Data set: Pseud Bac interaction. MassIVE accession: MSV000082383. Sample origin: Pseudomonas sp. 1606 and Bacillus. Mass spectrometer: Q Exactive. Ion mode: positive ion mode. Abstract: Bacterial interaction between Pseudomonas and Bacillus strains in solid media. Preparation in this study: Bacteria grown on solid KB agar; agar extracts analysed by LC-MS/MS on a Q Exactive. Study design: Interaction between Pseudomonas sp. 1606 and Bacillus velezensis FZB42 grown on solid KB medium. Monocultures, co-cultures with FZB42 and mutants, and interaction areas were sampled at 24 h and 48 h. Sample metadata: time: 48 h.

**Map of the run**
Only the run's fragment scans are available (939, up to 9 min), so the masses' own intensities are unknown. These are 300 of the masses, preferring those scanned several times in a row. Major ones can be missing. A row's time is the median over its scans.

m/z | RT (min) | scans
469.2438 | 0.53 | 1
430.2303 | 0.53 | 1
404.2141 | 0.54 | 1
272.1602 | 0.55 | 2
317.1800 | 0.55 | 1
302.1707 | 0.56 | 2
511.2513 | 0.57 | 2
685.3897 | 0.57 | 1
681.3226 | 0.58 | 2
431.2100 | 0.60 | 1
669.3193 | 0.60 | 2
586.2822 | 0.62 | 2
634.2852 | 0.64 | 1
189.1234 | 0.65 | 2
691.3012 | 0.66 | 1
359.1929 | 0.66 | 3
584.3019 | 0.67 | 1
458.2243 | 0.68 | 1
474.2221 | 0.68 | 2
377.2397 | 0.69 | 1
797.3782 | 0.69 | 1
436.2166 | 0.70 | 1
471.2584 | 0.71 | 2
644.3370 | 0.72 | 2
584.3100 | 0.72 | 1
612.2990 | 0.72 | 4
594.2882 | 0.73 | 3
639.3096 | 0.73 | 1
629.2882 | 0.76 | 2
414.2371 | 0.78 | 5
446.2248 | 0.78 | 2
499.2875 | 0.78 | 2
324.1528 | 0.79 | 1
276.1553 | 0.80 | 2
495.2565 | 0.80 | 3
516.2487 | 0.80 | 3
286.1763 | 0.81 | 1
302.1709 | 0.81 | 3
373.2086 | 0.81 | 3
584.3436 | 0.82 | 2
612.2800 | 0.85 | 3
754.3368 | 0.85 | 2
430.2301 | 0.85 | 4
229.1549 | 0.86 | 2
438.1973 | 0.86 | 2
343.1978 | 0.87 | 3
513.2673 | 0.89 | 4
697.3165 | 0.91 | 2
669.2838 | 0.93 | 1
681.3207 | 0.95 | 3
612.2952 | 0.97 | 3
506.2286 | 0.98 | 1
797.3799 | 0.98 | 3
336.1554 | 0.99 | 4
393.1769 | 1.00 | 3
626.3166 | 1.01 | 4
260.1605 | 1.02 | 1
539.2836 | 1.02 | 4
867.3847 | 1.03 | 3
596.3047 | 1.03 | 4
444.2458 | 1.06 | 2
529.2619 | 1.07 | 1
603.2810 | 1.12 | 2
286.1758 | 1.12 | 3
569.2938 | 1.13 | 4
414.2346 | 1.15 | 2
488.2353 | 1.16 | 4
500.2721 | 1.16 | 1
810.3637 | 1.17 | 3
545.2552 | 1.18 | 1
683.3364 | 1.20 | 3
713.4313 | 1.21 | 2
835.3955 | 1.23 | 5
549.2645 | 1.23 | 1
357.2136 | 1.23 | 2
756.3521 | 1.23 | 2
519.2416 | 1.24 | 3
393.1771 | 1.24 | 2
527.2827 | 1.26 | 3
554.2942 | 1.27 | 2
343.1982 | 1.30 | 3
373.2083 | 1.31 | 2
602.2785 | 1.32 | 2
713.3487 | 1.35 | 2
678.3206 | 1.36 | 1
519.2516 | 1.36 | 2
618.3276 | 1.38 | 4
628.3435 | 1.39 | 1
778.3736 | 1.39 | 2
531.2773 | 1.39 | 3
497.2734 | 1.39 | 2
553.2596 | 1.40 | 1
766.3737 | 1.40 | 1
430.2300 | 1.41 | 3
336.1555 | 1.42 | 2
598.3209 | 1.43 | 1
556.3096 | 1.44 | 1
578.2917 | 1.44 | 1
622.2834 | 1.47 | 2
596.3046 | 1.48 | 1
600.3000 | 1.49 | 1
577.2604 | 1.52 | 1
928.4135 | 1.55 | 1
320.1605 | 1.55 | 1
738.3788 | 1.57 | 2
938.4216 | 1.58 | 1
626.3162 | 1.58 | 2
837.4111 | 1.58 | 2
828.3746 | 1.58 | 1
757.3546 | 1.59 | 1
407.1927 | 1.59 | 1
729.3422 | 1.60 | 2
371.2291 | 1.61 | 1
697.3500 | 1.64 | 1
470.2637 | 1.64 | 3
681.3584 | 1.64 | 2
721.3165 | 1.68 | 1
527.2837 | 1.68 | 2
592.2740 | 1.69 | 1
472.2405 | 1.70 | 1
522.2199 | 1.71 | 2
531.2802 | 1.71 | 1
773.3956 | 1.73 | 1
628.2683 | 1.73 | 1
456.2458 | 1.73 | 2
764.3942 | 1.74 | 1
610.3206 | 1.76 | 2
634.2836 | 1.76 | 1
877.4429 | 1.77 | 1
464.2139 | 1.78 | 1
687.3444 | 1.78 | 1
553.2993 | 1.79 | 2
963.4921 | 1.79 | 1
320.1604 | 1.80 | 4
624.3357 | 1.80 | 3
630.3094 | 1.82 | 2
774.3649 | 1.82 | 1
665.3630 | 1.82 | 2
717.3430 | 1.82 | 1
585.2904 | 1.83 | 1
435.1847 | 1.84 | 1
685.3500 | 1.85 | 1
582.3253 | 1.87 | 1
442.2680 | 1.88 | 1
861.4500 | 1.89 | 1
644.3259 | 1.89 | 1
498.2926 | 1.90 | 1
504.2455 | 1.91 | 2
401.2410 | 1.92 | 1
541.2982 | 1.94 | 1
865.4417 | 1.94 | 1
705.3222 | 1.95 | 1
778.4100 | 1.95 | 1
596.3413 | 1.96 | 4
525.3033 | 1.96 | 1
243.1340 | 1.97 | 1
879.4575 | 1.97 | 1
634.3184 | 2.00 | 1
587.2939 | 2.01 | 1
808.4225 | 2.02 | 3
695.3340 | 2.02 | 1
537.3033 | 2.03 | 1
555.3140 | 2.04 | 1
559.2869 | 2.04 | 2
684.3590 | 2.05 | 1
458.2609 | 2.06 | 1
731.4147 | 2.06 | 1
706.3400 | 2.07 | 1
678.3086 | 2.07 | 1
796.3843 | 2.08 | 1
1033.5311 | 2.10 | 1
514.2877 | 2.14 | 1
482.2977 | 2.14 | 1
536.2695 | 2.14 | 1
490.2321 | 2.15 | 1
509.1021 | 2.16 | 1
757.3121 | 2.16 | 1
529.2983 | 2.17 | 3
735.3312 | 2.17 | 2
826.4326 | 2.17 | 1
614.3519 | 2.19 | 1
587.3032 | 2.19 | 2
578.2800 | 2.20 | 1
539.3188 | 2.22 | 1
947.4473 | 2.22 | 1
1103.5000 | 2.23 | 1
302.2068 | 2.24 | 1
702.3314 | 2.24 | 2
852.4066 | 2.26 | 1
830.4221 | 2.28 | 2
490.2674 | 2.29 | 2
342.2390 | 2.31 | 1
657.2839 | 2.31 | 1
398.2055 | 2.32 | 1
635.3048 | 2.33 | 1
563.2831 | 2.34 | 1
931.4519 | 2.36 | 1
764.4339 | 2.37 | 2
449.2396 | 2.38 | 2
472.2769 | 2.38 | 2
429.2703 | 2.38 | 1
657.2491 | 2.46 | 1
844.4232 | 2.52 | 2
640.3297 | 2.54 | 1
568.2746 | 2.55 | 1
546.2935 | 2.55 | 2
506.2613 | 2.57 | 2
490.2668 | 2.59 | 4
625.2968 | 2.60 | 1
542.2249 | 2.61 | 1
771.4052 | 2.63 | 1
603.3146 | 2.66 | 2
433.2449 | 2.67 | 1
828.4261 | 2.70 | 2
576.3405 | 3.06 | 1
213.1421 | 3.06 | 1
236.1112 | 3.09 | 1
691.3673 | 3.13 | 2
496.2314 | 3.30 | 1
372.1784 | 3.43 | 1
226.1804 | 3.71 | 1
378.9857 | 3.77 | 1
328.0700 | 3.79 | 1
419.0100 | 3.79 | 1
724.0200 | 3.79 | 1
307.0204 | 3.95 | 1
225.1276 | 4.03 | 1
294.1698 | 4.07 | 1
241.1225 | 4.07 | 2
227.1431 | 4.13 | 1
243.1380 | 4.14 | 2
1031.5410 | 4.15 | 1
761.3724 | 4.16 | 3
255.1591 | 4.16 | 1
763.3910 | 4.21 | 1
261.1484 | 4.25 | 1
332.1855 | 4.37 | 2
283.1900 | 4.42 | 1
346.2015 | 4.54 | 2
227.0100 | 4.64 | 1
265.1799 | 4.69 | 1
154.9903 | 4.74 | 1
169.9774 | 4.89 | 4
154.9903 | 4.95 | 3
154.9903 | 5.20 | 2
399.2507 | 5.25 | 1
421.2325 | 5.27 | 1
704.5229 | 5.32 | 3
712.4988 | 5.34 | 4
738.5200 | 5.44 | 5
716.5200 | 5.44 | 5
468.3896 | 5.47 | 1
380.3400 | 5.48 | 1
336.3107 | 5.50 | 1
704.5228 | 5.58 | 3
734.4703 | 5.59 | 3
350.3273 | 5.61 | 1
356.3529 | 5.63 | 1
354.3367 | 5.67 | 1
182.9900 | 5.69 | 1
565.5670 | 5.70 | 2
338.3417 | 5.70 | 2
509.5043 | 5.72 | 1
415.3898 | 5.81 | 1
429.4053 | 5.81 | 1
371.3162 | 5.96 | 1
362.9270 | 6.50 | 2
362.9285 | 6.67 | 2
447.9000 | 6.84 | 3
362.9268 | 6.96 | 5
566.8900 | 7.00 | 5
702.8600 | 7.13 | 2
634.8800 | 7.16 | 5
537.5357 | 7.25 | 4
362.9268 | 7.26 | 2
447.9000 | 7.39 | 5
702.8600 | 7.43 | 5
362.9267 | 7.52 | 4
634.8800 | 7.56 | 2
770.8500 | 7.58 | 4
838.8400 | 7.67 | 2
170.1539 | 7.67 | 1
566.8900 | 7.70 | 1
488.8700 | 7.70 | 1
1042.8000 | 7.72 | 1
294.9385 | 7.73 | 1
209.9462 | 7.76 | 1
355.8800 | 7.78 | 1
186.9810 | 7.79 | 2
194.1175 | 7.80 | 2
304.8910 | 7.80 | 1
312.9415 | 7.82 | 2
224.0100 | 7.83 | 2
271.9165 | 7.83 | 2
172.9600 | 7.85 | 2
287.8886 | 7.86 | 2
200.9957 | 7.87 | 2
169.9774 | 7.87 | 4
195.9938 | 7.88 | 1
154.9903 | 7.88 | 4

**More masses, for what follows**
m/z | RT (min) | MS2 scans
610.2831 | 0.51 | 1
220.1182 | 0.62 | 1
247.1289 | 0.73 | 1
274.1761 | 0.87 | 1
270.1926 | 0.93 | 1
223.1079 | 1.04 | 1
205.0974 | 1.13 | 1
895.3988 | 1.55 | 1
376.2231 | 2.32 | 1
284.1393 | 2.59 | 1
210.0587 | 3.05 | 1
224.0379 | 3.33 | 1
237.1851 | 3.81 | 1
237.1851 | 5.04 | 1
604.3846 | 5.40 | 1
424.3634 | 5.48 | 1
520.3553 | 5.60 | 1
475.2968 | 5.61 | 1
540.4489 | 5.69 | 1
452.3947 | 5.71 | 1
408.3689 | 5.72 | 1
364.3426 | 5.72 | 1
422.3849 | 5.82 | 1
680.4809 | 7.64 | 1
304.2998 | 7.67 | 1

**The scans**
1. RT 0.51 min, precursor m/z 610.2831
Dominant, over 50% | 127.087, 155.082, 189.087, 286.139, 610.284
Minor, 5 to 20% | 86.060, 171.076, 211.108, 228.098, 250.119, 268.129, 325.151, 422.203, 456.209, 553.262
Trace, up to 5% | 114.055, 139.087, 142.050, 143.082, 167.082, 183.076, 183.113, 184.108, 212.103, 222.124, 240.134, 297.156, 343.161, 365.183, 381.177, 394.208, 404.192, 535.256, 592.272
Tentatively NCC(=O)N1CCCC1C(=O)N1CC(O)CC1C(=O)NCC(=O)N1CCCC1C(=O)N1CC(O)CC1C(=O)NCC(=O)O or a related isomer (C26H39N7O10, [M+H]+). Confidence 0.62.
Peaks:
- m/z 610.284 C26H40N7O10+ (precursor)
- m/z 553.262 C24H37N6O9+ loss of C2H3NO
- m/z 456.209 C19H30N5O8+ loss of C7H10N2O2
- m/z 286.139 C12H20N3O5+
- m/z 268.129 C12H18N3O4+
- m/z 250.119 C12H16N3O3+
- m/z 228.098 C9H14N3O4+
- m/z 211.108 C10H15N2O3+
- m/z 189.087 C7H13N2O4+
- m/z 171.076 C7H11N2O3+
- m/z 155.082 C7H11N2O2+
- m/z 143.082 C6H11N2O2+
- m/z 127.087 C6H11N2O+
- m/z 86.060 C4H8NO+

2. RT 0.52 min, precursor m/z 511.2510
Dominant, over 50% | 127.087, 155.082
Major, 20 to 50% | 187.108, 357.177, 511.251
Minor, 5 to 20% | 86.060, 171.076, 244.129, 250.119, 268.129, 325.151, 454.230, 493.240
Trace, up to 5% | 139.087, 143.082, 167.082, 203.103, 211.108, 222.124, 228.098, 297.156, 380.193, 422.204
Tentatively CC(NC(=O)C1CCCN1C(=O)CNC(=O)C1CC(O)CN1C(=O)C1CCCN1C(=O)CN)C(=O)O or a related isomer (C22H34N6O8, [M+H]+). Confidence 0.62.
Peaks:
- m/z 511.251 C22H35N6O8+ (precursor)
- m/z 493.240 C22H33N6O7+ loss of H2O
- m/z 454.230 C20H32N5O7+ loss of C2H3NO
- m/z 357.177 C15H25N4O6+ loss of C7H10N2O2
- m/z 325.151 C14H21N4O5+ loss of C8H14N2O3
- m/z 268.129 C12H18N3O4+
- m/z 250.119 C12H16N3O3+
- m/z 244.129 C10H18N3O4+
- m/z 187.108 C8H15N2O3+
- m/z 171.076 C7H11N2O3+
- m/z 155.082 C7H11N2O2+
- m/z 127.087 C6H11N2O+
- m/z 86.060 C4H8NO+

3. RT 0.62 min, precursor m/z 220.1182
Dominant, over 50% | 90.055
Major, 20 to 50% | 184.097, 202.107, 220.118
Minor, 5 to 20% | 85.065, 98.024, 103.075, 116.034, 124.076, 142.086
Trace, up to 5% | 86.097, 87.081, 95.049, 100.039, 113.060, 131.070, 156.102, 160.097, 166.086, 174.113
Neutral formula C9H17NO5 ([M+H]+); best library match pantothenic acid, SMILES N(CCC(=O)O)C(=O)C(O)C(C)(C)CO.
Peaks:
- m/z 220.118 C9H18NO5+ (precursor)
- m/z 202.107 C9H16NO4+ loss of H2O
- m/z 184.097 C9H14NO3+ loss of 2 H2O
- m/z 174.113 C8H16NO3+ loss of CH2O2
- m/z 166.086 C9H12NO2+ loss of 3 H2O
- m/z 160.097 C7H14NO3+ from *CNC(=O)C(O)C(C)(C)CO
- m/z 156.102 C8H14NO2+ loss of CH2O2 + H2O
- m/z 142.086 C7H12NO2+ loss of C2H6O3
- m/z 131.070 C6H11O3+ from *C(=O)C(O)C(C)(C)CO
- m/z 124.076 C7H10NO+
- m/z 116.034 C4H6NO3+ from *C(=O)NCCC(=O)O
- m/z 113.060 C6H9O2+ loss of C3H9NO3
- m/z 103.075 C5H11O2+ from *C(O)C(C)(C)CO
- m/z 100.039 C4H6NO2+ loss of C5H12O3
- m/z 98.024 C4H4NO2+
- m/z 95.049 C6H7O+
- m/z 90.055 C3H8NO2+ loss of C6H10O3
- m/z 87.081 C5H11O+ loss of C4H7NO4
- m/z 86.097 C5H12N+ loss of C4H6O5
- m/z 85.065 C5H9O+ loss of C4H9NO4

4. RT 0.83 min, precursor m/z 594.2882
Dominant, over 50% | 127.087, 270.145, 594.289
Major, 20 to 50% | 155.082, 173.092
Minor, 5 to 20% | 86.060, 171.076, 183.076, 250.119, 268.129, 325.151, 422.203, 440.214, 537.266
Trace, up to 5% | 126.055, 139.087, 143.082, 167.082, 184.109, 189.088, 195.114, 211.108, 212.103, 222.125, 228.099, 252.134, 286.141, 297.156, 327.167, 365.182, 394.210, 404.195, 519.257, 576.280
Tentatively NCC(=O)N1CCCC1C(=O)N1CC(O)CC1C(=O)NCC(=O)N1CCCC1C(=O)N1CC(O)CC1C(=O)NCC=O or a related isomer (C26H39N7O9, [M+H]+). Confidence 0.51.
Peaks:
- m/z 594.289 C26H40N7O9+ (precursor)
- m/z 537.266 C24H37N6O8+ loss of C2H3NO
- m/z 440.214 C19H30N5O7+ loss of C7H10N2O2
- m/z 422.203 C19H28N5O6+ loss of C7H12N2O3
- m/z 325.151 C14H21N4O5+
- m/z 297.156 C13H21N4O4+
- m/z 270.145 C12H20N3O4+
- m/z 268.129 C12H18N3O4+
- m/z 250.119 C12H16N3O3+
- m/z 183.076 C8H11N2O3+
- m/z 173.092 C7H13N2O3+
- m/z 171.076 C7H11N2O3+
- m/z 167.082 C8H11N2O2+
- m/z 155.082 C7H11N2O2+
- m/z 127.087 C6H11N2O+
- m/z 86.060 C4H8NO+

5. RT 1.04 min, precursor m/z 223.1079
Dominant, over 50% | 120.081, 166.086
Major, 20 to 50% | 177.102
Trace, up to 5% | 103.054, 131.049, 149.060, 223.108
Putatively Glycyl-L-phenylalanine (C11H14N2O3, [M+H]+): NCC(=O)NC(Cc1ccccc1)C(=O)O.
Peaks:
- m/z 223.108 C11H15N2O3+ (precursor)
- m/z 177.102 C10H13N2O+ loss of CH2O2
- m/z 166.086 C9H12NO2+ from *NC(Cc1ccccc1)C(=O)O
- m/z 149.060 C9H9O2+ from *C(Cc1ccccc1)C(=O)O
- m/z 131.049 C9H7O+ loss of C2H8N2O2
- m/z 120.081 C8H10N+ phenylalanine immonium
- m/z 103.054 C8H7+ loss of C3H8N2O3

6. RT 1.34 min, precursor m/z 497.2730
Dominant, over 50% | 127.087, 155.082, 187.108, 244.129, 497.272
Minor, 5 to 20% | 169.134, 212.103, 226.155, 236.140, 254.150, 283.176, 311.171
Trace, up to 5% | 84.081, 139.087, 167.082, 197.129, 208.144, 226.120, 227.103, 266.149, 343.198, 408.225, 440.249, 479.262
Likely CC(NC(=O)C1CCCN1C(=O)CNC(=O)C(NC(=O)C1CCCN1C(=O)CN)C(C)C)C(=O)O or a close isomer (C22H36N6O7, [M+H]+). Confidence 0.76.
Peaks:
- m/z 497.272 C22H37N6O7+ (precursor)
- m/z 311.171 C14H23N4O4+ loss of C8H14N2O3
- m/z 254.150 C12H20N3O3+
- m/z 244.129 C10H18N3O4+
- m/z 236.140 C12H18N3O2+
- m/z 226.155 C11H20N3O2+
- m/z 212.103 C9H14N3O3+
- m/z 187.108 C8H15N2O3+
- m/z 169.134 C9H17N2O+
- m/z 155.082 C7H11N2O2+
- m/z 127.087 C6H11N2O+

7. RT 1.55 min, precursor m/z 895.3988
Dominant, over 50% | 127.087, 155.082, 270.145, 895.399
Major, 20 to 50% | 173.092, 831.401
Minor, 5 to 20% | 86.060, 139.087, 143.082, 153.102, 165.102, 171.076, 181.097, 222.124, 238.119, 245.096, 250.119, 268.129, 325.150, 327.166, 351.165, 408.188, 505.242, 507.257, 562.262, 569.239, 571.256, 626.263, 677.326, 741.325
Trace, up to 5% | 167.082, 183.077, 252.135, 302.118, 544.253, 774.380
Tentatively CSCCC(NC(=O)C1CCCN1C(=O)CNC(=O)C1CC(O)CN1C(=O)C1CCCN1C(=O)CNC(=O)C1CC(O)CN1C(=O)C1CCCN1C(=O)CN)C(=O)NCC(=O)O or a related isomer (C38H58N10O13S, [M+H]+). Confidence 0.52.
Peaks:
- m/z 895.399 C38H59N10O13S+ (precursor)
- m/z 268.129 C12H18N3O4+
- m/z 173.092 C7H13N2O3+
- m/z 171.076 C7H11N2O3+
- m/z 165.102 C9H13N2O+
- m/z 155.082 C7H11N2O2+
- m/z 153.102 C8H13N2O+
- m/z 143.082 C6H11N2O2+
- m/z 139.087 C7H11N2O+
- m/z 127.087 C6H11N2O+
- m/z 86.060 C4H8NO+

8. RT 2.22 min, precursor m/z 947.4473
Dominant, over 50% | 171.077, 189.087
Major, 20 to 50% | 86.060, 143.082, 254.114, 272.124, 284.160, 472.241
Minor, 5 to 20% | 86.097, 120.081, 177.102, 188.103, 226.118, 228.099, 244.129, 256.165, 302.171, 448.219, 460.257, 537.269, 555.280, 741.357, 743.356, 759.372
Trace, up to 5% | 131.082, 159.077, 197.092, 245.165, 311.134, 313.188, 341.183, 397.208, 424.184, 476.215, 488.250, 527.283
Tentatively CC(C)CC(NC(=O)CNC(=O)C1CC(O)CN1C(=O)C(NC(=O)CNC(=O)C1CC(O)CN1C(=O)C(Cc1ccccc1)NC(=O)CN)C(C)O)C(=O)N1CC(O)CC1C(=O)NCC(=O)O or a related isomer (C42H62N10O15, [M+H]+). Confidence 0.56.
Peaks:
- m/z 302.171 C13H24N3O5+
- m/z 284.160 C13H22N3O4+
- m/z 272.124 C11H18N3O5+
- m/z 256.165 C12H22N3O3+
- m/z 254.114 C11H16N3O4+
- m/z 244.129 C10H18N3O4+
- m/z 226.118 C10H16N3O3+
- m/z 189.087 C7H13N2O4+
- m/z 188.103 C7H14N3O3+
- m/z 177.102 C10H13N2O+
- m/z 171.077 C7H11N2O3+
- m/z 159.077 C6H11N2O3+
- m/z 143.082 C6H11N2O2+
- m/z 120.081 C8H10N+
- m/z 86.097 C5H12N+
- m/z 86.060 C4H8NO+

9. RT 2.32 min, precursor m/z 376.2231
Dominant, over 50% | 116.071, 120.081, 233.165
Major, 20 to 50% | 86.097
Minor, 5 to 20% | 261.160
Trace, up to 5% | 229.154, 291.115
Tentatively Leu-Phe-Pro, CC(C)CC(N)C(=O)NC(Cc1ccccc1)C(=O)N1CCCC1C(=O)O or a related isomer (C20H29N3O4, [M+H]+). Confidence 0.52.
Peaks:
- m/z 261.160 C15H21N2O2+ loss of C5H9NO2
- m/z 233.165 C14H21N2O+ loss of C6H9NO3
- m/z 120.081 C8H10N+
- m/z 116.071 C5H10NO2+
- m/z 86.097 C5H12N+
Ranked candidates for C20H29N3O4 [M+H]+:
- Leu-Phe-Pro, CC(C)CC(N)C(=O)NC(Cc1ccccc1)C(=O)N1CCCC1C(=O)O: 0.25
- Ile-Phe-Pro, CCC(C)C(N)C(=O)NC(Cc1ccccc1)C(=O)N1CCCC1C(=O)O: 0.09
- Phe-Leu-Pro, CC(C)CC(NC(=O)C(N)Cc1ccccc1)C(=O)N1CCCC1C(=O)O: 0.04
- Phe-Ile-Pro, CCC(C)C(NC(=O)C(N)Cc1ccccc1)C(=O)N1CCCC1C(=O)O: 0.04
- something else: 0.58

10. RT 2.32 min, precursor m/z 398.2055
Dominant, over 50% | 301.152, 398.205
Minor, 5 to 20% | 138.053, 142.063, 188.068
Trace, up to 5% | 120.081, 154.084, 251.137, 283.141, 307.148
Elutes with scan 9, and the two masses fit one molecule, C20H29N3O4, as [M+H]+ there and [M+Na]+ here. From this scan alone: Tentatively Phe-Leu-Pro, CC(C)CC(NC(=O)C(N)Cc1ccccc1)C(=O)N1CCCC1C(=O)O or a related isomer (C20H29N3O4, [M+Na]+). Confidence 0.51.
Peaks:
- m/z 398.205 C20H29N3NaO4+ (precursor)
- m/z 301.152 C15H22N2NaO3+ loss of C5H7NO
- m/z 188.068 C9H11NNaO2+
- m/z 142.063 C8H9NNa+
- m/z 138.053 C5H9NNaO2+
Ranked candidates for C20H29N3O4 [M+Na]+:
- Phe-Ile-Pro, CCC(C)C(NC(=O)C(N)Cc1ccccc1)C(=O)N1CCCC1C(=O)O: 0.10
- Phe-Leu-Pro, CC(C)CC(NC(=O)C(N)Cc1ccccc1)C(=O)N1CCCC1C(=O)O: 0.10
- something else: 0.80

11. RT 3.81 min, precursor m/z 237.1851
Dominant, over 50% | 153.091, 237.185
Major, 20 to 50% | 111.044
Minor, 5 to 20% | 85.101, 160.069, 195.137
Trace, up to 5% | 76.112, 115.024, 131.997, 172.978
Likely CCCCCCc1c(O)cc(CCC)cc1O or a close isomer (C15H24O2, [M+H]+). Confidence 0.75.
Peaks:
- m/z 237.185 C15H25O2+ (precursor)
- m/z 195.137 C12H19O2+ loss of C3H6
- m/z 153.091 C9H13O2+ loss of C6H12
- m/z 111.044 C6H7O2+ loss of C9H18
- m/z 85.101 C6H13+ loss of C9H12O2
Ranked candidates for C15H24O2 [M+H]+:
- CCCCCCc1c(O)cc(CCC)cc1O: 0.46
- something else: 0.54

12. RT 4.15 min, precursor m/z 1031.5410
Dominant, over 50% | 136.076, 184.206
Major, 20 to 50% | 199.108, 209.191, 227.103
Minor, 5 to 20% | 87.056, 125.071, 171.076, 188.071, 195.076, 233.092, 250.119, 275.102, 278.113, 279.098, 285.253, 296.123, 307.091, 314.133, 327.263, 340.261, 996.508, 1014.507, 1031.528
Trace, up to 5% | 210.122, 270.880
Tentatively CCCCCCCCCCCC1CC(=O)NC(CC(=O)O)C(=O)NC(Cc2ccc(O)cc2)C(=O)NC(CC(N)=O)C(=O)N2CCCC2C(=O)NC(CCC(N)=O)C(=O)NC(CO)C(=O)NC(C(C)O)C(=O)N1 or a related isomer (C48H74N10O15, [M+H]+). Confidence 0.51.
Peaks:
- m/z 996.508 C48H70N9O14+ loss of H2O + NH3
- m/z 340.261 C18H34N3O3+
- m/z 285.253 C16H33N2O2+
- m/z 278.113 C13H16N3O4+
- m/z 275.102 C14H15N2O4+
- m/z 250.119 C12H16N3O3+
- m/z 233.092 C12H13N2O3+
- m/z 227.103 C10H15N2O4+
- m/z 209.191 C14H25O+
- m/z 199.108 C9H15N2O3+
- m/z 195.076 C9H11N2O3+
- m/z 188.071 C11H10NO2+
- m/z 184.206 C12H26N+
- m/z 171.076 C7H11N2O3+
- m/z 136.076 C8H10NO+
- m/z 125.071 C6H9N2O+
- m/z 87.056 C3H7N2O+

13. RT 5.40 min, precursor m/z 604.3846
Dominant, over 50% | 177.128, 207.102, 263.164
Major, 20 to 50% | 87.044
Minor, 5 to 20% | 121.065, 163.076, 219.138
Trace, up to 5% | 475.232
Likely Cc1cc(CCC(=O)OCCOCCOCCOC(=O)CCc2cc(C)c(O)c(C(C)(C)C)c2)cc(C(C)(C)C)c1O (C34H50O8, [M+NH4]+). Confidence 0.85. Likely class: Benzene and substituted derivatives.
Peaks:
- m/z 263.164 C16H23O3+ from *CCOC(=O)CCc1cc(C)c(O)c(C(C)(C)C)c1
- m/z 219.138 C14H19O2+ from *C(=O)CCc1cc(C)c(O)c(C(C)(C)C)c1
- m/z 207.102 C12H15O3+
- m/z 177.128 C12H17O+ from *Cc1cc(C)c(O)c(C(C)(C)C)c1
- m/z 163.076 C10H11O2+
- m/z 121.065 C8H9O+
- m/z 87.044 C4H7O2+
Ranked candidates for C34H50O8 [M+NH4]+:
- Cc1cc(CCC(=O)OCCOCCOCCOC(=O)CCc2cc(C)c(O)c(C(C)(C)C)c2)cc(C(C)(C)C)c1O: 0.85
- something else: 0.15

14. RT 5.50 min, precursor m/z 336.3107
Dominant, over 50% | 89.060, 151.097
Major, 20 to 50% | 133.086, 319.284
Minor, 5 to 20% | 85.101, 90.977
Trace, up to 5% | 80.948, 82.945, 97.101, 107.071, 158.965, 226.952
Likely Triethylene Glycol Monododecyl Ether, CCCCCCCCCCCCOCCOCCOCCO or a close isomer (C18H38O4, [M+NH4]+). Confidence 0.72.
Peaks:
- m/z 319.284 C18H39O4+ loss of NH3
- m/z 151.097 C6H15O4+ loss of C12H27N
- m/z 85.101 C6H13+

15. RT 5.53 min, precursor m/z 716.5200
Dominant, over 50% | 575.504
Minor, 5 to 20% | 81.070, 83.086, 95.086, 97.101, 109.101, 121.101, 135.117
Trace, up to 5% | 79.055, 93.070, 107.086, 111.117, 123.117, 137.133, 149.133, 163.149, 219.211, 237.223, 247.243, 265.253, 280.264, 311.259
phosphatidylethanolamine; PE 34:2; C39H74NO8P; [M+H]+.
Peaks:
- m/z 575.504 C37H67O4+ loss of C2H8NO4P
- m/z 280.264 C18H34NO+
- m/z 265.253 C18H33O+
- m/z 135.117 C10H15+
- m/z 123.117 C9H15+
- m/z 121.101 C9H13+
- m/z 111.117 C8H15+
- m/z 109.101 C8H13+
- m/z 97.101 C7H13+
- m/z 95.086 C7H11+
- m/z 93.070 C7H9+
- m/z 83.086 C6H11+
- m/z 81.070 C6H9+

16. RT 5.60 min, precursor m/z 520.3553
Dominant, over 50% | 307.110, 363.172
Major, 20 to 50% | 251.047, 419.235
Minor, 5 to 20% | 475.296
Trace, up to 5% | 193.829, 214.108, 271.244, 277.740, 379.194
[M+NH4]+ of C30H47O4P; best candidate, uncertain: bis(2,4-ditert-butylphenyl) ethyl phosphate, CCOP(=O)(Oc1ccc(C(C)(C)C)cc1C(C)(C)C)Oc1ccc(C(C)(C)C)cc1C(C)(C)C. Confidence 0.64.
Peaks:
- m/z 475.296 C28H44O4P+ loss of C2H7N
- m/z 419.235 C24H36O4P+ loss of C6H15N
- m/z 363.172 C20H28O4P+ loss of C10H23N
- m/z 307.110 C16H20O4P+
- m/z 251.047 C12H12O4P+
Ranked candidates for C30H47O4P [M+NH4]+:
- bis(2,4-ditert-butylphenyl) ethyl phosphate, CCOP(=O)(Oc1ccc(C(C)(C)C)cc1C(C)(C)C)Oc1ccc(C(C)(C)C)cc1C(C)(C)C: 0.64
- something else: 0.36

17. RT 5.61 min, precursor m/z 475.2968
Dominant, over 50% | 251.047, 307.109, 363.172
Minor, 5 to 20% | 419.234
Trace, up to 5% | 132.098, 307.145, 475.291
[M+H]+ of C28H43O4P; best candidate, uncertain: bis(2,4-ditert-butylphenyl) hydrogen phosphate, CC(C)(C)c1ccc(OP(=O)(O)Oc2ccc(C(C)(C)C)cc2C(C)(C)C)c(C(C)(C)C)c1. Confidence 0.59.
Peaks:
- m/z 419.234 C24H36O4P+ loss of C4H8
- m/z 363.172 C20H28O4P+ loss of C8H16
- m/z 307.109 C16H20O4P+ loss of C12H24
- m/z 251.047 C12H12O4P+
Ranked candidates for C28H43O4P [M+H]+:
- bis(2,4-ditert-butylphenyl) hydrogen phosphate, CC(C)(C)c1ccc(OP(=O)(O)Oc2ccc(C(C)(C)C)cc2C(C)(C)C)c(C(C)(C)C)c1: 0.59
- something else: 0.41

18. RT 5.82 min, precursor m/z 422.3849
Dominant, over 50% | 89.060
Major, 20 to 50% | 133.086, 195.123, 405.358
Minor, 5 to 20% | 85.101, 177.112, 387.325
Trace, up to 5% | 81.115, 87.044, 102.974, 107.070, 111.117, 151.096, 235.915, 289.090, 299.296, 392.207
Tentatively 2-[2-[2-(2-pentadecoxyethoxy)ethoxy]ethoxy]ethanol, CCCCCCCCCCCCCCCOCCOCCOCCOCCO or a related isomer (C23H48O5, [M+NH4]+). Confidence 0.69.
Peaks:
- m/z 405.358 C23H49O5+ loss of NH3
- m/z 195.123 C8H19O5+
- m/z 85.101 C6H13+

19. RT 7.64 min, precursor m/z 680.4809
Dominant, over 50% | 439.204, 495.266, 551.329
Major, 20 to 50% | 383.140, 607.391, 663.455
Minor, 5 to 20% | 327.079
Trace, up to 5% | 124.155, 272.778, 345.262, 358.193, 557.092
Likely Tris(2,4-di-tert-butylphenyl)phosphate, CC(C)(C)c1ccc(OP(=O)(Oc2ccc(C(C)(C)C)cc2C(C)(C)C)Oc2ccc(C(C)(C)C)cc2C(C)(C)C)c(C(C)(C)C)c1 (C42H63O4P, [M+NH4]+). Confidence 0.71.
Peaks:
- m/z 663.455 C42H64O4P+ loss of NH3
- m/z 607.391 C38H56O4P+ loss of C4H11N
- m/z 551.329 C34H48O4P+ loss of C8H19N
- m/z 495.266 C30H40O4P+ loss of C12H27N
- m/z 439.204 C26H32O4P+
- m/z 383.140 C22H24O4P+
- m/z 327.079 C18H16O4P+
Ranked candidates for C42H63O4P [M+NH4]+:
- Tris(2,4-di-tert-butylphenyl)phosphate, CC(C)(C)c1ccc(OP(=O)(Oc2ccc(C(C)(C)C)cc2C(C)(C)C)Oc2ccc(C(C)(C)C)cc2C(C)(C)C)c(C(C)(C)C)c1: 0.71
- something else: 0.29

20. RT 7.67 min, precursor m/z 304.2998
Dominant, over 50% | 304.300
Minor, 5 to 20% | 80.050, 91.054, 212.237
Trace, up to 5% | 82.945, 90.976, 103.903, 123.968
Tentatively Benzododecinium, CCCCCCCCCCCC[N+](C)(C)Cc1ccccc1 or a related isomer (C21H38N, [M]+). Confidence 0.68.
Peaks:
- m/z 304.300 C21H38N+ (precursor)
- m/z 212.237 C14H30N+ loss of C7H8
- m/z 91.054 C7H7+
- m/z 80.050 C5H6N+

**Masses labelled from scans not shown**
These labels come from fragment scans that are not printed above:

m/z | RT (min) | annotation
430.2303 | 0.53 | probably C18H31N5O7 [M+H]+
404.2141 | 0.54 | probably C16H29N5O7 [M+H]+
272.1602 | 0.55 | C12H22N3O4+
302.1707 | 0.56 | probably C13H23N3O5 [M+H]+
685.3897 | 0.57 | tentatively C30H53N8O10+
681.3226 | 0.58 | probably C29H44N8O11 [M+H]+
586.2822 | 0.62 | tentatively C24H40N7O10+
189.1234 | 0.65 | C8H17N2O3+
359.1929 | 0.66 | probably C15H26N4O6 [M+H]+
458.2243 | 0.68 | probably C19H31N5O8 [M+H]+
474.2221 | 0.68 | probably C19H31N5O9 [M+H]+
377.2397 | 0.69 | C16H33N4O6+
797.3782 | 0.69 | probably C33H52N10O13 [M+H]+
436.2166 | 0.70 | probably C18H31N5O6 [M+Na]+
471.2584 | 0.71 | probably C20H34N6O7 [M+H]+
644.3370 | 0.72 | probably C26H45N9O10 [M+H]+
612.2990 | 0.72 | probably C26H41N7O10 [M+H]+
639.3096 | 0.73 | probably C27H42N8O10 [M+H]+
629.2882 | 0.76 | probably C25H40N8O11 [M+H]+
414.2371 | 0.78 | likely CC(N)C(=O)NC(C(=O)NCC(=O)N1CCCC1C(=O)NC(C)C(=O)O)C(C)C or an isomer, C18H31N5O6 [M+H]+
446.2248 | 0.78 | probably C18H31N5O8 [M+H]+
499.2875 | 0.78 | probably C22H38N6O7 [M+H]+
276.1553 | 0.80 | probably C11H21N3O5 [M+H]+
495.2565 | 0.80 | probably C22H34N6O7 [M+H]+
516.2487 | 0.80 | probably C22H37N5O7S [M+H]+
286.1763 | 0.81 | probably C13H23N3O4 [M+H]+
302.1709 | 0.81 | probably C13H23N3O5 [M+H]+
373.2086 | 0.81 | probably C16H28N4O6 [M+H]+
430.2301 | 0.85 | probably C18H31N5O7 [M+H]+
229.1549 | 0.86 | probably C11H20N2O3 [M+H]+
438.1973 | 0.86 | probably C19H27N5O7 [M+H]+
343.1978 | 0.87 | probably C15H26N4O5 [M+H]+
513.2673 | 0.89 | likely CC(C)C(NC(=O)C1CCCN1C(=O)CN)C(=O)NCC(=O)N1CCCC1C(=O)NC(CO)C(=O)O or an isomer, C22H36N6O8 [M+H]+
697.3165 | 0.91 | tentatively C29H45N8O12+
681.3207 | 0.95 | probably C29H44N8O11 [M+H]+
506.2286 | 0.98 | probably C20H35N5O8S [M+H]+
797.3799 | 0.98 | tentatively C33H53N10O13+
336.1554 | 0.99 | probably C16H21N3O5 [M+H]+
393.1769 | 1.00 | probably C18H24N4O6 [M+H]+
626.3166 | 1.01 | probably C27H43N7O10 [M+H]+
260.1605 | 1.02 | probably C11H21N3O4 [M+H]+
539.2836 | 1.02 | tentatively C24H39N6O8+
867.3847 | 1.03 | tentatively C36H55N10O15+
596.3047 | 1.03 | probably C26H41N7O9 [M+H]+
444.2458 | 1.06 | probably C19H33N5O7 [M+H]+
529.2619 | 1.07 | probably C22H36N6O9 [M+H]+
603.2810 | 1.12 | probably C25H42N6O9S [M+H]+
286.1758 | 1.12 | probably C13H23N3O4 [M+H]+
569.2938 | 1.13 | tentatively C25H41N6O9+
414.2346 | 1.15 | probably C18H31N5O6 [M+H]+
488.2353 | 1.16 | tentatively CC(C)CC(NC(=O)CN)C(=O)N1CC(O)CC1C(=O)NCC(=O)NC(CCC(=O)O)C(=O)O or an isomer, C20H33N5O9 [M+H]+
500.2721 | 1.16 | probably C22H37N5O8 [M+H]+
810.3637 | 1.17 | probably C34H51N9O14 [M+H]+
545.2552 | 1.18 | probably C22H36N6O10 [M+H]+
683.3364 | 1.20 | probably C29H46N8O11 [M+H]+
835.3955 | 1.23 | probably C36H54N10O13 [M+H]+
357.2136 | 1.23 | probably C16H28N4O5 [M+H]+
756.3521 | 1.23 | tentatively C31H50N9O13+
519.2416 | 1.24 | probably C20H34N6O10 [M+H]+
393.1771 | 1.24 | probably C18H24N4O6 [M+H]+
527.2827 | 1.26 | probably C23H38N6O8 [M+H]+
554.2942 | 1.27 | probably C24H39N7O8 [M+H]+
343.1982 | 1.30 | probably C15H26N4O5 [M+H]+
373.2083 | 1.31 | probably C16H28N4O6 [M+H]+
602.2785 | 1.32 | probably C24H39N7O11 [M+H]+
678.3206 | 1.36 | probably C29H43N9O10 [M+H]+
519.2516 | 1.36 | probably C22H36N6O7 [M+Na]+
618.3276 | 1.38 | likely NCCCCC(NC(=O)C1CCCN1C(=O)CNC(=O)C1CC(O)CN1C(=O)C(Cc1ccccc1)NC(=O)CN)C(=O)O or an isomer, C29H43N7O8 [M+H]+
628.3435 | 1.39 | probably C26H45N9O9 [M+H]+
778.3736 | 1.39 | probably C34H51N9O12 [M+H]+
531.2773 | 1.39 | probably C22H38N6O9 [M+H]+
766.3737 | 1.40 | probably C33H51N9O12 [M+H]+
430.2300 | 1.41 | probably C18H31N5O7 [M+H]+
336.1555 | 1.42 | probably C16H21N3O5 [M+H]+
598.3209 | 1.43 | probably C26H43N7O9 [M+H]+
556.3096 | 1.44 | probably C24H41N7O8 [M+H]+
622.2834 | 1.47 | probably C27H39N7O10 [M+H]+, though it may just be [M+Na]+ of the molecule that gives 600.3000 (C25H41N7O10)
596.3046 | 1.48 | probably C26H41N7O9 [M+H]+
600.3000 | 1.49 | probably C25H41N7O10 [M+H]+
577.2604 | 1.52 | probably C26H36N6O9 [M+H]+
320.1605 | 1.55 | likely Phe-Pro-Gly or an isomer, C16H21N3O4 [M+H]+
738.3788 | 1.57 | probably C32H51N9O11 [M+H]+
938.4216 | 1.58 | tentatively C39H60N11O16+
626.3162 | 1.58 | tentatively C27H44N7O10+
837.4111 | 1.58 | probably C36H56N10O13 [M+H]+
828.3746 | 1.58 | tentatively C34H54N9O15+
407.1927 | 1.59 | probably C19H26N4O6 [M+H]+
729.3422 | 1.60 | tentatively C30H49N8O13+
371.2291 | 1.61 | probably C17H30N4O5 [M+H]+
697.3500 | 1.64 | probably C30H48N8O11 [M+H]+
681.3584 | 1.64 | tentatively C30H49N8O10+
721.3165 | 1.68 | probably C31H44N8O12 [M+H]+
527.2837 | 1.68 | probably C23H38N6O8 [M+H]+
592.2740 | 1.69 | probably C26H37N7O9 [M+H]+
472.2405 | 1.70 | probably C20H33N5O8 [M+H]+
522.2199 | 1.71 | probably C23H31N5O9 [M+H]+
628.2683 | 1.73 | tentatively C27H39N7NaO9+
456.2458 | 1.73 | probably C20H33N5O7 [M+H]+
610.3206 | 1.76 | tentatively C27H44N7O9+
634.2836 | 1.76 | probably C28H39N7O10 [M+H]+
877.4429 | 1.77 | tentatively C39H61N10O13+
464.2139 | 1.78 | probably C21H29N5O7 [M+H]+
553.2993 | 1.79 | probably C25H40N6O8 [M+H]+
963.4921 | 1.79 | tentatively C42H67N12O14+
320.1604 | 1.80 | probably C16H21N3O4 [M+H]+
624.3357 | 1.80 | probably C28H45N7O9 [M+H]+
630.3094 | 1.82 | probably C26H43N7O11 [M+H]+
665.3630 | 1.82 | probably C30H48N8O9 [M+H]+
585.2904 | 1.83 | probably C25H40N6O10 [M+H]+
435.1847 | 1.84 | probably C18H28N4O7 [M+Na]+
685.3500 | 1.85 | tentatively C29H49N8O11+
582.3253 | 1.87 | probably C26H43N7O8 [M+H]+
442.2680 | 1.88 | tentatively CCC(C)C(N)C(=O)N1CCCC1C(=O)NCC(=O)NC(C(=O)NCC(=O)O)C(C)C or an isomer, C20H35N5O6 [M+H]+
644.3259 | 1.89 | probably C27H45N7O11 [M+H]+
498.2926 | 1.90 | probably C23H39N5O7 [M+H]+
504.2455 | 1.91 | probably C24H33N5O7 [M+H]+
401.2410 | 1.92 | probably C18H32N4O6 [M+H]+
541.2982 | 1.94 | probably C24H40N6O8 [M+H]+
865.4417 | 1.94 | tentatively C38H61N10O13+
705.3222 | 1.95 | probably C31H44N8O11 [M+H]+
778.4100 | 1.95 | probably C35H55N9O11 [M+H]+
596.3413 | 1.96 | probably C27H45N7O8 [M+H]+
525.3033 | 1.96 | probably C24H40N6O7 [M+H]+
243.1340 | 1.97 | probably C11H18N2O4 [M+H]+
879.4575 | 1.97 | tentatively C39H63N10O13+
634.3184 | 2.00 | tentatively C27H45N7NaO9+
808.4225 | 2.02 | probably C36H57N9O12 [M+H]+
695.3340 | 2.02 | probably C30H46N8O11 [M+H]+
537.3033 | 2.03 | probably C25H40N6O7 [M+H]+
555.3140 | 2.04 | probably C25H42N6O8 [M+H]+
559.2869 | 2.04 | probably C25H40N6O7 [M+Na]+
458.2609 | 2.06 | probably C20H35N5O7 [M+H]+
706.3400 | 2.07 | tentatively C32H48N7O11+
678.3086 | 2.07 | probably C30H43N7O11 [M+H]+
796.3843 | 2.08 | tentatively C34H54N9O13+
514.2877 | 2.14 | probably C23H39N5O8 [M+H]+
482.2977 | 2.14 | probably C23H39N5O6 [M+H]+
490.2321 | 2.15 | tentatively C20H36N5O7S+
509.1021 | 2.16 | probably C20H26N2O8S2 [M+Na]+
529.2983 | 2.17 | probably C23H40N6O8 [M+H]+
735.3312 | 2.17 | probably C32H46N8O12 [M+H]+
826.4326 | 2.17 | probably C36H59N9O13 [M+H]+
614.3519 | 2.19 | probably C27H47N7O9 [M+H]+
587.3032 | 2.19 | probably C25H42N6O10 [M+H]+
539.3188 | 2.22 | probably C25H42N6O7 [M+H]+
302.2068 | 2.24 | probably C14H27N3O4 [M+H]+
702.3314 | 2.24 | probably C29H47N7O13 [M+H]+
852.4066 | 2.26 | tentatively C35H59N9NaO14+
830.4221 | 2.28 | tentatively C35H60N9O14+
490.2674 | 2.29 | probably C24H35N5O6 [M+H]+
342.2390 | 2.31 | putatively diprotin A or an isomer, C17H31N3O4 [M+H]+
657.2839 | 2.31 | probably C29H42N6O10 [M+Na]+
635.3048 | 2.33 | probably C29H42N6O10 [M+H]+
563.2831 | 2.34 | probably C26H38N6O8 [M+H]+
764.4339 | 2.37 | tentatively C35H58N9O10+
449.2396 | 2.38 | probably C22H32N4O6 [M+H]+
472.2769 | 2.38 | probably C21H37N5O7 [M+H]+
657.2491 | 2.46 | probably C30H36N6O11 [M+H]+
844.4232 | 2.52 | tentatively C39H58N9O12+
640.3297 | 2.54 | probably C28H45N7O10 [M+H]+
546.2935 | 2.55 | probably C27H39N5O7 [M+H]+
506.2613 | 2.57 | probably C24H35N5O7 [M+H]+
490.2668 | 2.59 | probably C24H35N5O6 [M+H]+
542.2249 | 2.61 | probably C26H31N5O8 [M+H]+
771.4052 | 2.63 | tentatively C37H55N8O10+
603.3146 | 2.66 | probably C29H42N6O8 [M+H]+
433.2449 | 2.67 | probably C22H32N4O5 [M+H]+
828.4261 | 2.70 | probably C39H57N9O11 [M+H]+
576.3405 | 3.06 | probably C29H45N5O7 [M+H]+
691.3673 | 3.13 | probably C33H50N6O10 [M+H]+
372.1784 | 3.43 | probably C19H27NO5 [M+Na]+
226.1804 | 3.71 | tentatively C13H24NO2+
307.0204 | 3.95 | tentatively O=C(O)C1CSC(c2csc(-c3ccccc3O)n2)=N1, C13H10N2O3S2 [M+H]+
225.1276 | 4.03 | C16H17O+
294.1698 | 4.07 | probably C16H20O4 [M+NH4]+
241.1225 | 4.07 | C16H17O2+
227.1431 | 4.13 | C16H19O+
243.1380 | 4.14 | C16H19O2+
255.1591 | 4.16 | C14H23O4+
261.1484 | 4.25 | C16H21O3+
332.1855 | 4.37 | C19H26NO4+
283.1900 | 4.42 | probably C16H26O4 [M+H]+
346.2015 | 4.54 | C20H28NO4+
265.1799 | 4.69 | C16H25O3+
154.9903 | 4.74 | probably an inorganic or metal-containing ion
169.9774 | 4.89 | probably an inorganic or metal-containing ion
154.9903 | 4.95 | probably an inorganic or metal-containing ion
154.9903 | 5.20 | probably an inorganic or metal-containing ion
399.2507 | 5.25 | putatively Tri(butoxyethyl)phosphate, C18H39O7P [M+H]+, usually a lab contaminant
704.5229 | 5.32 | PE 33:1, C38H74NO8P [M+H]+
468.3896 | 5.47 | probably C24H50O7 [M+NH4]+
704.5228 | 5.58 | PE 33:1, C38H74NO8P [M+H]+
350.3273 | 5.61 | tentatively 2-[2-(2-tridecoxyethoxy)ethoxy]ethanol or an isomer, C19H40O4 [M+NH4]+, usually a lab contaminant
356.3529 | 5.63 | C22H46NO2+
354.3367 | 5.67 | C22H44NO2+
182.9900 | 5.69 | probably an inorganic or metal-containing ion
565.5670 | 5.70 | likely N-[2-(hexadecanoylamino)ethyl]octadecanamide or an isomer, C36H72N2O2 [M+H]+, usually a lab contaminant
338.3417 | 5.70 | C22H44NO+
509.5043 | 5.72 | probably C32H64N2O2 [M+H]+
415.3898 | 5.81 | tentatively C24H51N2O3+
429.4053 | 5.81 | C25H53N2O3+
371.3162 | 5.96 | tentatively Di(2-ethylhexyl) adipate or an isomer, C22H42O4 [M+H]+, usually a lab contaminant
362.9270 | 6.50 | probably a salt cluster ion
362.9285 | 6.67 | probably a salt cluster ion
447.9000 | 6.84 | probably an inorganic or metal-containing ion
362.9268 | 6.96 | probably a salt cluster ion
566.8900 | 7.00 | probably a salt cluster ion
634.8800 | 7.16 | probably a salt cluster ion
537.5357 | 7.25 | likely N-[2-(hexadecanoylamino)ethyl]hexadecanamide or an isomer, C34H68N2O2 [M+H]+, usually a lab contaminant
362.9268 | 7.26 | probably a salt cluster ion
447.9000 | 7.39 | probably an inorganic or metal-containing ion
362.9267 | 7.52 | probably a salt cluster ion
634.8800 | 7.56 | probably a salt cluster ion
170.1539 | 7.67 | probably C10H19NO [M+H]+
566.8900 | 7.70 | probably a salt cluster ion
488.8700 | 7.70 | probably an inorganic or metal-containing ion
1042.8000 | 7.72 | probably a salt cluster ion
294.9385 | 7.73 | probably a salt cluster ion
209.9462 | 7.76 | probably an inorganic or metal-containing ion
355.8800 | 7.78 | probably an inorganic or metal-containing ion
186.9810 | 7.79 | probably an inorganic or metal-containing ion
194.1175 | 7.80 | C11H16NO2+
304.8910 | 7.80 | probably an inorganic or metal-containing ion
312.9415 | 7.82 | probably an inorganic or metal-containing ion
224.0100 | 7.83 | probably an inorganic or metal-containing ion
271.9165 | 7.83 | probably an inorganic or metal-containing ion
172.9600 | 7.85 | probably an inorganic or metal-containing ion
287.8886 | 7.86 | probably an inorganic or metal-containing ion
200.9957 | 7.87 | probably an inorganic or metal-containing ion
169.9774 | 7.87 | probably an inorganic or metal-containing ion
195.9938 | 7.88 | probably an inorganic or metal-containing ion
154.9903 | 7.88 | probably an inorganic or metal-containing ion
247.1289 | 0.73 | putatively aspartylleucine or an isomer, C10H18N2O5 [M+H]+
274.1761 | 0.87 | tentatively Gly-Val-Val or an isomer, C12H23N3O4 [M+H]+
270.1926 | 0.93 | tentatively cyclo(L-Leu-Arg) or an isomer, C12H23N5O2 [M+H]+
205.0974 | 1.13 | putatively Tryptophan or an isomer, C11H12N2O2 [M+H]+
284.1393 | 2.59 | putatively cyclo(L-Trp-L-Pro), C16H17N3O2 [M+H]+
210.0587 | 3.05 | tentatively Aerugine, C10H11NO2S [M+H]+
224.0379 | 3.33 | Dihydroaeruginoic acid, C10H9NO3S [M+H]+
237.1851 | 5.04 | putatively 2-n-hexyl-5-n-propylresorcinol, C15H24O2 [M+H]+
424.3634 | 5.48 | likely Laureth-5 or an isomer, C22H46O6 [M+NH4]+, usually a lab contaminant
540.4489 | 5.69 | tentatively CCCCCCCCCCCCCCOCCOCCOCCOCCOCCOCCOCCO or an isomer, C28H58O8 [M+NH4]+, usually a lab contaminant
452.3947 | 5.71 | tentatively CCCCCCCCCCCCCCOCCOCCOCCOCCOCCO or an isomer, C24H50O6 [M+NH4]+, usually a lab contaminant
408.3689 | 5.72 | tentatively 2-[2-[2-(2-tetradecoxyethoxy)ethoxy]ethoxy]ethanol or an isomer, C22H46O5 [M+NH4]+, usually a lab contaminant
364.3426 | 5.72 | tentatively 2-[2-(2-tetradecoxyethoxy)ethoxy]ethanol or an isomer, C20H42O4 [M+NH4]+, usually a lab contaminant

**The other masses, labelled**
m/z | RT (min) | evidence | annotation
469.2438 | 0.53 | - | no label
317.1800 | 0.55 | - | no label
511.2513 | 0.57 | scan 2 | tentatively CC(NC(=O)C1CCCN1C(=O)CNC(=O)C1CC(O)CN1C(=O)C1CCCN1C(=O)CN)C(=O)O or an isomer, C22H34N6O8 [M+H]+
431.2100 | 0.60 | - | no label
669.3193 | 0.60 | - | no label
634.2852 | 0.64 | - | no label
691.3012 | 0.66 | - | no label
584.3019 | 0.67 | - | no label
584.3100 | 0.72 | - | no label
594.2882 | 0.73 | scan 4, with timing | tentatively NCC(=O)N1CCCC1C(=O)N1CC(O)CC1C(=O)NCC(=O)N1CCCC1C(=O)N1CC(O)CC1C(=O)NCC=O or an isomer, C26H39N7O9 [M+H]+, though it may just be [M+H-H2O]+ of the molecule that gives 612.2990 (C26H41N7O10)
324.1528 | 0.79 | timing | probably [M+Na]+ of the molecule that gives 302.1709 (C13H23N3O5)
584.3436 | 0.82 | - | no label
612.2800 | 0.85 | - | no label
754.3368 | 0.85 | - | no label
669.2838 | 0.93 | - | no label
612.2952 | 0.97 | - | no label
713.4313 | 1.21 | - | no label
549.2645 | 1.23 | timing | probably [M+Na]+ of the molecule that gives 527.2827 (C23H38N6O8)
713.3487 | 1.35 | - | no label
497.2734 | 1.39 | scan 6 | likely CC(NC(=O)C1CCCN1C(=O)CNC(=O)C(NC(=O)C1CCCN1C(=O)CN)C(C)C)C(=O)O or an isomer, C22H36N6O7 [M+H]+
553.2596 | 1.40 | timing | probably [M+Na]+ of the molecule that gives 531.2773 (C22H38N6O9)
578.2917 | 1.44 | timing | probably [M+Na]+ of the molecule that gives 556.3096 (C24H41N7O8)
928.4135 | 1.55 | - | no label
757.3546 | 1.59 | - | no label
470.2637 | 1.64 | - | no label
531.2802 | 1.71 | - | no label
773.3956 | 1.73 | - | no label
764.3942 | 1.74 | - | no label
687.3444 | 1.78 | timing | probably [M+Na]+ of the molecule that gives 665.3630 (C30H48N8O9)
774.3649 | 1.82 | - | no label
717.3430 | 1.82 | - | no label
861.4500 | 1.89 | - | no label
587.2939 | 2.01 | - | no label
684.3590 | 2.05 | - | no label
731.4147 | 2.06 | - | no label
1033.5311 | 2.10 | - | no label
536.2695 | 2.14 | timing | probably [M+Na]+ of the molecule that gives 514.2877 (C23H39N5O8)
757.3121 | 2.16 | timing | probably [M+Na]+ of the molecule that gives 735.3312 (C32H46N8O12)
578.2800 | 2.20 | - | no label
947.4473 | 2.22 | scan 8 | tentatively CC(C)CC(NC(=O)CNC(=O)C1CC(O)CN1C(=O)C(NC(=O)CNC(=O)C1CC(O)CN1C(=O)C(Cc1ccccc1)NC(=O)CN)C(C)O)C(=O)N1CC(O)CC1C(=O)NCC(=O)O or an isomer, C42H62N10O15 [M+H]+
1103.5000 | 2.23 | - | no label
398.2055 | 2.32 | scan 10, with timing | tentatively Phe-Leu-Pro or an isomer, C20H29N3O4 [M+Na]+, though it may just be [M+Na]+ of the molecule that gives 376.2231 (tentatively Leu-Phe-Pro or an isomer)
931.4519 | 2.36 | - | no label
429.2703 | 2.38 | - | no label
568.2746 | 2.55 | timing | probably [M+Na]+ of the molecule that gives 546.2935 (C27H39N5O7)
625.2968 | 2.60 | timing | probably [M+Na]+ of the molecule that gives 603.3146 (C29H42N6O8)
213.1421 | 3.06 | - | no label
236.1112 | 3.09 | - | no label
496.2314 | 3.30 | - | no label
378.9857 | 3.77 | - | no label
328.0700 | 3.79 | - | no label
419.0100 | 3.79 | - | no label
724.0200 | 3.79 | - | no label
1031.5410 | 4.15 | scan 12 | tentatively CCCCCCCCCCCC1CC(=O)NC(CC(=O)O)C(=O)NC(Cc2ccc(O)cc2)C(=O)NC(CC(N)=O)C(=O)N2CCCC2C(=O)NC(CCC(N)=O)C(=O)NC(CO)C(=O)NC(C(C)O)C(=O)N1 or an isomer, C48H74N10O15 [M+H]+
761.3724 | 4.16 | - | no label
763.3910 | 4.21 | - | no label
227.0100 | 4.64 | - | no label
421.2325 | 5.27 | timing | probably [M+Na]+ of the molecule that gives 399.2507 (putatively Tri(butoxyethyl)phosphate), usually a lab contaminant
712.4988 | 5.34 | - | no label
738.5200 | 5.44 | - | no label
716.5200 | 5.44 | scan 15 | PE 34:2, C39H74NO8P [M+H]+
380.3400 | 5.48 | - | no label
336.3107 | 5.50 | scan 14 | likely Triethylene Glycol Monododecyl Ether or an isomer, C18H38O4 [M+NH4]+, usually a lab contaminant
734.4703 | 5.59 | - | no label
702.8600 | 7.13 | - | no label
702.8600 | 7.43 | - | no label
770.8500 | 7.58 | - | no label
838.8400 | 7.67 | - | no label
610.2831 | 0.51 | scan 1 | tentatively NCC(=O)N1CCCC1C(=O)N1CC(O)CC1C(=O)NCC(=O)N1CCCC1C(=O)N1CC(O)CC1C(=O)NCC(=O)O or an isomer, C26H39N7O10 [M+H]+
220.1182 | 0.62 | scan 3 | putatively pantothenic acid, C9H17NO5 [M+H]+
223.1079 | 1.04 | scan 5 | putatively Glycyl-L-phenylalanine, C11H14N2O3 [M+H]+
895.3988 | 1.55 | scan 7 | tentatively CSCCC(NC(=O)C1CCCN1C(=O)CNC(=O)C1CC(O)CN1C(=O)C1CCCN1C(=O)CNC(=O)C1CC(O)CN1C(=O)C1CCCN1C(=O)CN)C(=O)NCC(=O)O or an isomer, C38H58N10O13S [M+H]+
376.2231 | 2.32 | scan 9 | tentatively Leu-Phe-Pro or an isomer, C20H29N3O4 [M+H]+
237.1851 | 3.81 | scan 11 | likely CCCCCCc1c(O)cc(CCC)cc1O or an isomer, C15H24O2 [M+H]+
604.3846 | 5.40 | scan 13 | likely Cc1cc(CCC(=O)OCCOCCOCCOC(=O)CCc2cc(C)c(O)c(C(C)(C)C)c2)cc(C(C)(C)C)c1O, C34H50O8 [M+NH4]+, usually a lab contaminant
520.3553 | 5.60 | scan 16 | tentatively bis(2,4-ditert-butylphenyl) ethyl phosphate, C30H47O4P [M+NH4]+, usually a lab contaminant
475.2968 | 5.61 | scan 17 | tentatively bis(2,4-ditert-butylphenyl) hydrogen phosphate, C28H43O4P [M+H]+, usually a lab contaminant
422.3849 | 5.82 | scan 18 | tentatively 2-[2-[2-(2-pentadecoxyethoxy)ethoxy]ethoxy]ethanol or an isomer, C23H48O5 [M+NH4]+, usually a lab contaminant
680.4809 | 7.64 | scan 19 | likely Tris(2,4-di-tert-butylphenyl)phosphate, C42H63O4P [M+NH4]+, usually a lab contaminant
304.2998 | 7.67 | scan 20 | tentatively Benzododecinium or an isomer, C21H38N [M]+, usually a lab contaminant

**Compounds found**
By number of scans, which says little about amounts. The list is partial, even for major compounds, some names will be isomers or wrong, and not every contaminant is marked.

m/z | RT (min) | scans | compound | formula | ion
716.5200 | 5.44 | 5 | PE 34:2 | C39H74NO8P | [M+H]+
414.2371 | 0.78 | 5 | likely CC(N)C(=O)NC(C(=O)NCC(=O)N1CCCC1C(=O)NC(C)C(=O)O)C(C)C or an isomer | C18H31N5O6 | [M+H]+
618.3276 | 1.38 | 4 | likely NCCCCC(NC(=O)C1CCCN1C(=O)CNC(=O)C1CC(O)CN1C(=O)C(Cc1ccccc1)NC(=O)CN)C(=O)O or an isomer | C29H43N7O8 | [M+H]+
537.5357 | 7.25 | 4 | likely N-[2-(hexadecanoylamino)ethyl]hexadecanamide or an isomer, usually a lab contaminant | C34H68N2O2 | [M+H]+
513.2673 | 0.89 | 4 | likely CC(C)C(NC(=O)C1CCCN1C(=O)CN)C(=O)NCC(=O)N1CCCC1C(=O)NC(CO)C(=O)O or an isomer | C22H36N6O8 | [M+H]+
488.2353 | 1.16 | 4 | tentatively CC(C)CC(NC(=O)CN)C(=O)N1CC(O)CC1C(=O)NCC(=O)NC(CCC(=O)O)C(=O)O or an isomer | C20H33N5O9 | [M+H]+
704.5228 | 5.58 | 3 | PE 33:1 | C38H74NO8P | [M+H]+
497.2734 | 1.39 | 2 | likely CC(NC(=O)C1CCCN1C(=O)CNC(=O)C(NC(=O)C1CCCN1C(=O)CN)C(C)C)C(=O)O or an isomer | C22H36N6O7 | [M+H]+
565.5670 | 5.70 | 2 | likely N-[2-(hexadecanoylamino)ethyl]octadecanamide or an isomer, usually a lab contaminant | C36H72N2O2 | [M+H]+
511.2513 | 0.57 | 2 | tentatively CC(NC(=O)C1CCCN1C(=O)CNC(=O)C1CC(O)CN1C(=O)C1CCCN1C(=O)CN)C(=O)O or an isomer | C22H34N6O8 | [M+H]+
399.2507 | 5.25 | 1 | putatively Tri(butoxyethyl)phosphate, usually a lab contaminant | C18H39O7P | [M+H]+
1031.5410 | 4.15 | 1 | tentatively CCCCCCCCCCCC1CC(=O)NC(CC(=O)O)C(=O)NC(Cc2ccc(O)cc2)C(=O)NC(CC(N)=O)C(=O)N2CCCC2C(=O)NC(CCC(N)=O)C(=O)NC(CO)C(=O)NC(C(C)O)C(=O)N1 or an isomer | C48H74N10O15 | [M+H]+
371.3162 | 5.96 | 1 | tentatively Di(2-ethylhexyl) adipate or an isomer, usually a lab contaminant | C22H42O4 | [M+H]+
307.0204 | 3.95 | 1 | tentatively O=C(O)C1CSC(c2csc(-c3ccccc3O)n2)=N1 | C13H10N2O3S2 | [M+H]+
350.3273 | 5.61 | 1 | tentatively 2-[2-(2-tridecoxyethoxy)ethoxy]ethanol or an isomer, usually a lab contaminant | C19H40O4 | [M+NH4]+
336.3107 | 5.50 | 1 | likely Triethylene Glycol Monododecyl Ether or an isomer, usually a lab contaminant | C18H38O4 | [M+NH4]+
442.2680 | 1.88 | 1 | tentatively CCC(C)C(N)C(=O)N1CCCC1C(=O)NCC(=O)NC(C(=O)NCC(=O)O)C(C)C or an isomer | C20H35N5O6 | [M+H]+
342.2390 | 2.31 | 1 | putatively diprotin A or an isomer | C17H31N3O4 | [M+H]+
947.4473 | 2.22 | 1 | tentatively CC(C)CC(NC(=O)CNC(=O)C1CC(O)CN1C(=O)C(NC(=O)CNC(=O)C1CC(O)CN1C(=O)C(Cc1ccccc1)NC(=O)CN)C(C)O)C(=O)N1CC(O)CC1C(=O)NCC(=O)O or an isomer | C42H62N10O15 | [M+H]+
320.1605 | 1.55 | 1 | likely Phe-Pro-Gly or an isomer | C16H21N3O4 | [M+H]+
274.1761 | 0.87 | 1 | tentatively Gly-Val-Val or an isomer | C12H23N3O4 | [M+H]+
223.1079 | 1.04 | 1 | putatively Glycyl-L-phenylalanine | C11H14N2O3 | [M+H]+
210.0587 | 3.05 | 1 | tentatively Aerugine | C10H11NO2S | [M+H]+
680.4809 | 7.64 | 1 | likely Tris(2,4-di-tert-butylphenyl)phosphate, usually a lab contaminant | C42H63O4P | [M+NH4]+
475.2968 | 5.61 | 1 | tentatively bis(2,4-ditert-butylphenyl) hydrogen phosphate, usually a lab contaminant | C28H43O4P | [M+H]+
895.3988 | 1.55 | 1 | tentatively CSCCC(NC(=O)C1CCCN1C(=O)CNC(=O)C1CC(O)CN1C(=O)C1CCCN1C(=O)CNC(=O)C1CC(O)CN1C(=O)C1CCCN1C(=O)CN)C(=O)NCC(=O)O or an isomer | C38H58N10O13S | [M+H]+
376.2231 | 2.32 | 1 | tentatively Leu-Phe-Pro or an isomer | C20H29N3O4 | [M+H]+
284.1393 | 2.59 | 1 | putatively cyclo(L-Trp-L-Pro) | C16H17N3O2 | [M+H]+
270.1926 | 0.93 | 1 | tentatively cyclo(L-Leu-Arg) or an isomer | C12H23N5O2 | [M+H]+
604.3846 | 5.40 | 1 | likely Cc1cc(CCC(=O)OCCOCCOCCOC(=O)CCc2cc(C)c(O)c(C(C)(C)C)c2)cc(C(C)(C)C)c1O, usually a lab contaminant | C34H50O8 | [M+NH4]+
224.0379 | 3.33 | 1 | Dihydroaeruginoic acid | C10H9NO3S | [M+H]+
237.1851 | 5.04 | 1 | putatively 2-n-hexyl-5-n-propylresorcinol | C15H24O2 | [M+H]+
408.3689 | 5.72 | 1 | tentatively 2-[2-[2-(2-tetradecoxyethoxy)ethoxy]ethoxy]ethanol or an isomer, usually a lab contaminant | C22H46O5 | [M+NH4]+
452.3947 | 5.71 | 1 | tentatively CCCCCCCCCCCCCCOCCOCCOCCOCCOCCO or an isomer, usually a lab contaminant | C24H50O6 | [M+NH4]+
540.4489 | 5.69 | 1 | tentatively CCCCCCCCCCCCCCOCCOCCOCCOCCOCCOCCOCCO or an isomer, usually a lab contaminant | C28H58O8 | [M+NH4]+
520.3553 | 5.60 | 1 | tentatively bis(2,4-ditert-butylphenyl) ethyl phosphate, usually a lab contaminant | C30H47O4P | [M+NH4]+
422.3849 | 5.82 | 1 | tentatively 2-[2-[2-(2-pentadecoxyethoxy)ethoxy]ethoxy]ethanol or an isomer, usually a lab contaminant | C23H48O5 | [M+NH4]+
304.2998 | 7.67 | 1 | tentatively Benzododecinium or an isomer, usually a lab contaminant | C21H38N | [M]+
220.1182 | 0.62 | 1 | putatively pantothenic acid | C9H17NO5 | [M+H]+
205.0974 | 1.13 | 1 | putatively Tryptophan or an isomer | C11H12N2O2 | [M+H]+
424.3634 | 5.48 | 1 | likely Laureth-5 or an isomer, usually a lab contaminant | C22H46O6 | [M+NH4]+
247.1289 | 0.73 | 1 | putatively aspartylleucine or an isomer | C10H18N2O5 | [M+H]+
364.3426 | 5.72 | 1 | tentatively 2-[2-(2-tetradecoxyethoxy)ethoxy]ethanol or an isomer, usually a lab contaminant | C20H42O4 | [M+NH4]+
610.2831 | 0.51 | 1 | tentatively NCC(=O)N1CCCC1C(=O)N1CC(O)CC1C(=O)NCC(=O)N1CCCC1C(=O)N1CC(O)CC1C(=O)NCC(=O)O or an isomer | C26H39N7O10 | [M+H]+
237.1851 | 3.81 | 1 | likely CCCCCCc1c(O)cc(CCC)cc1O or an isomer | C15H24O2 | [M+H]+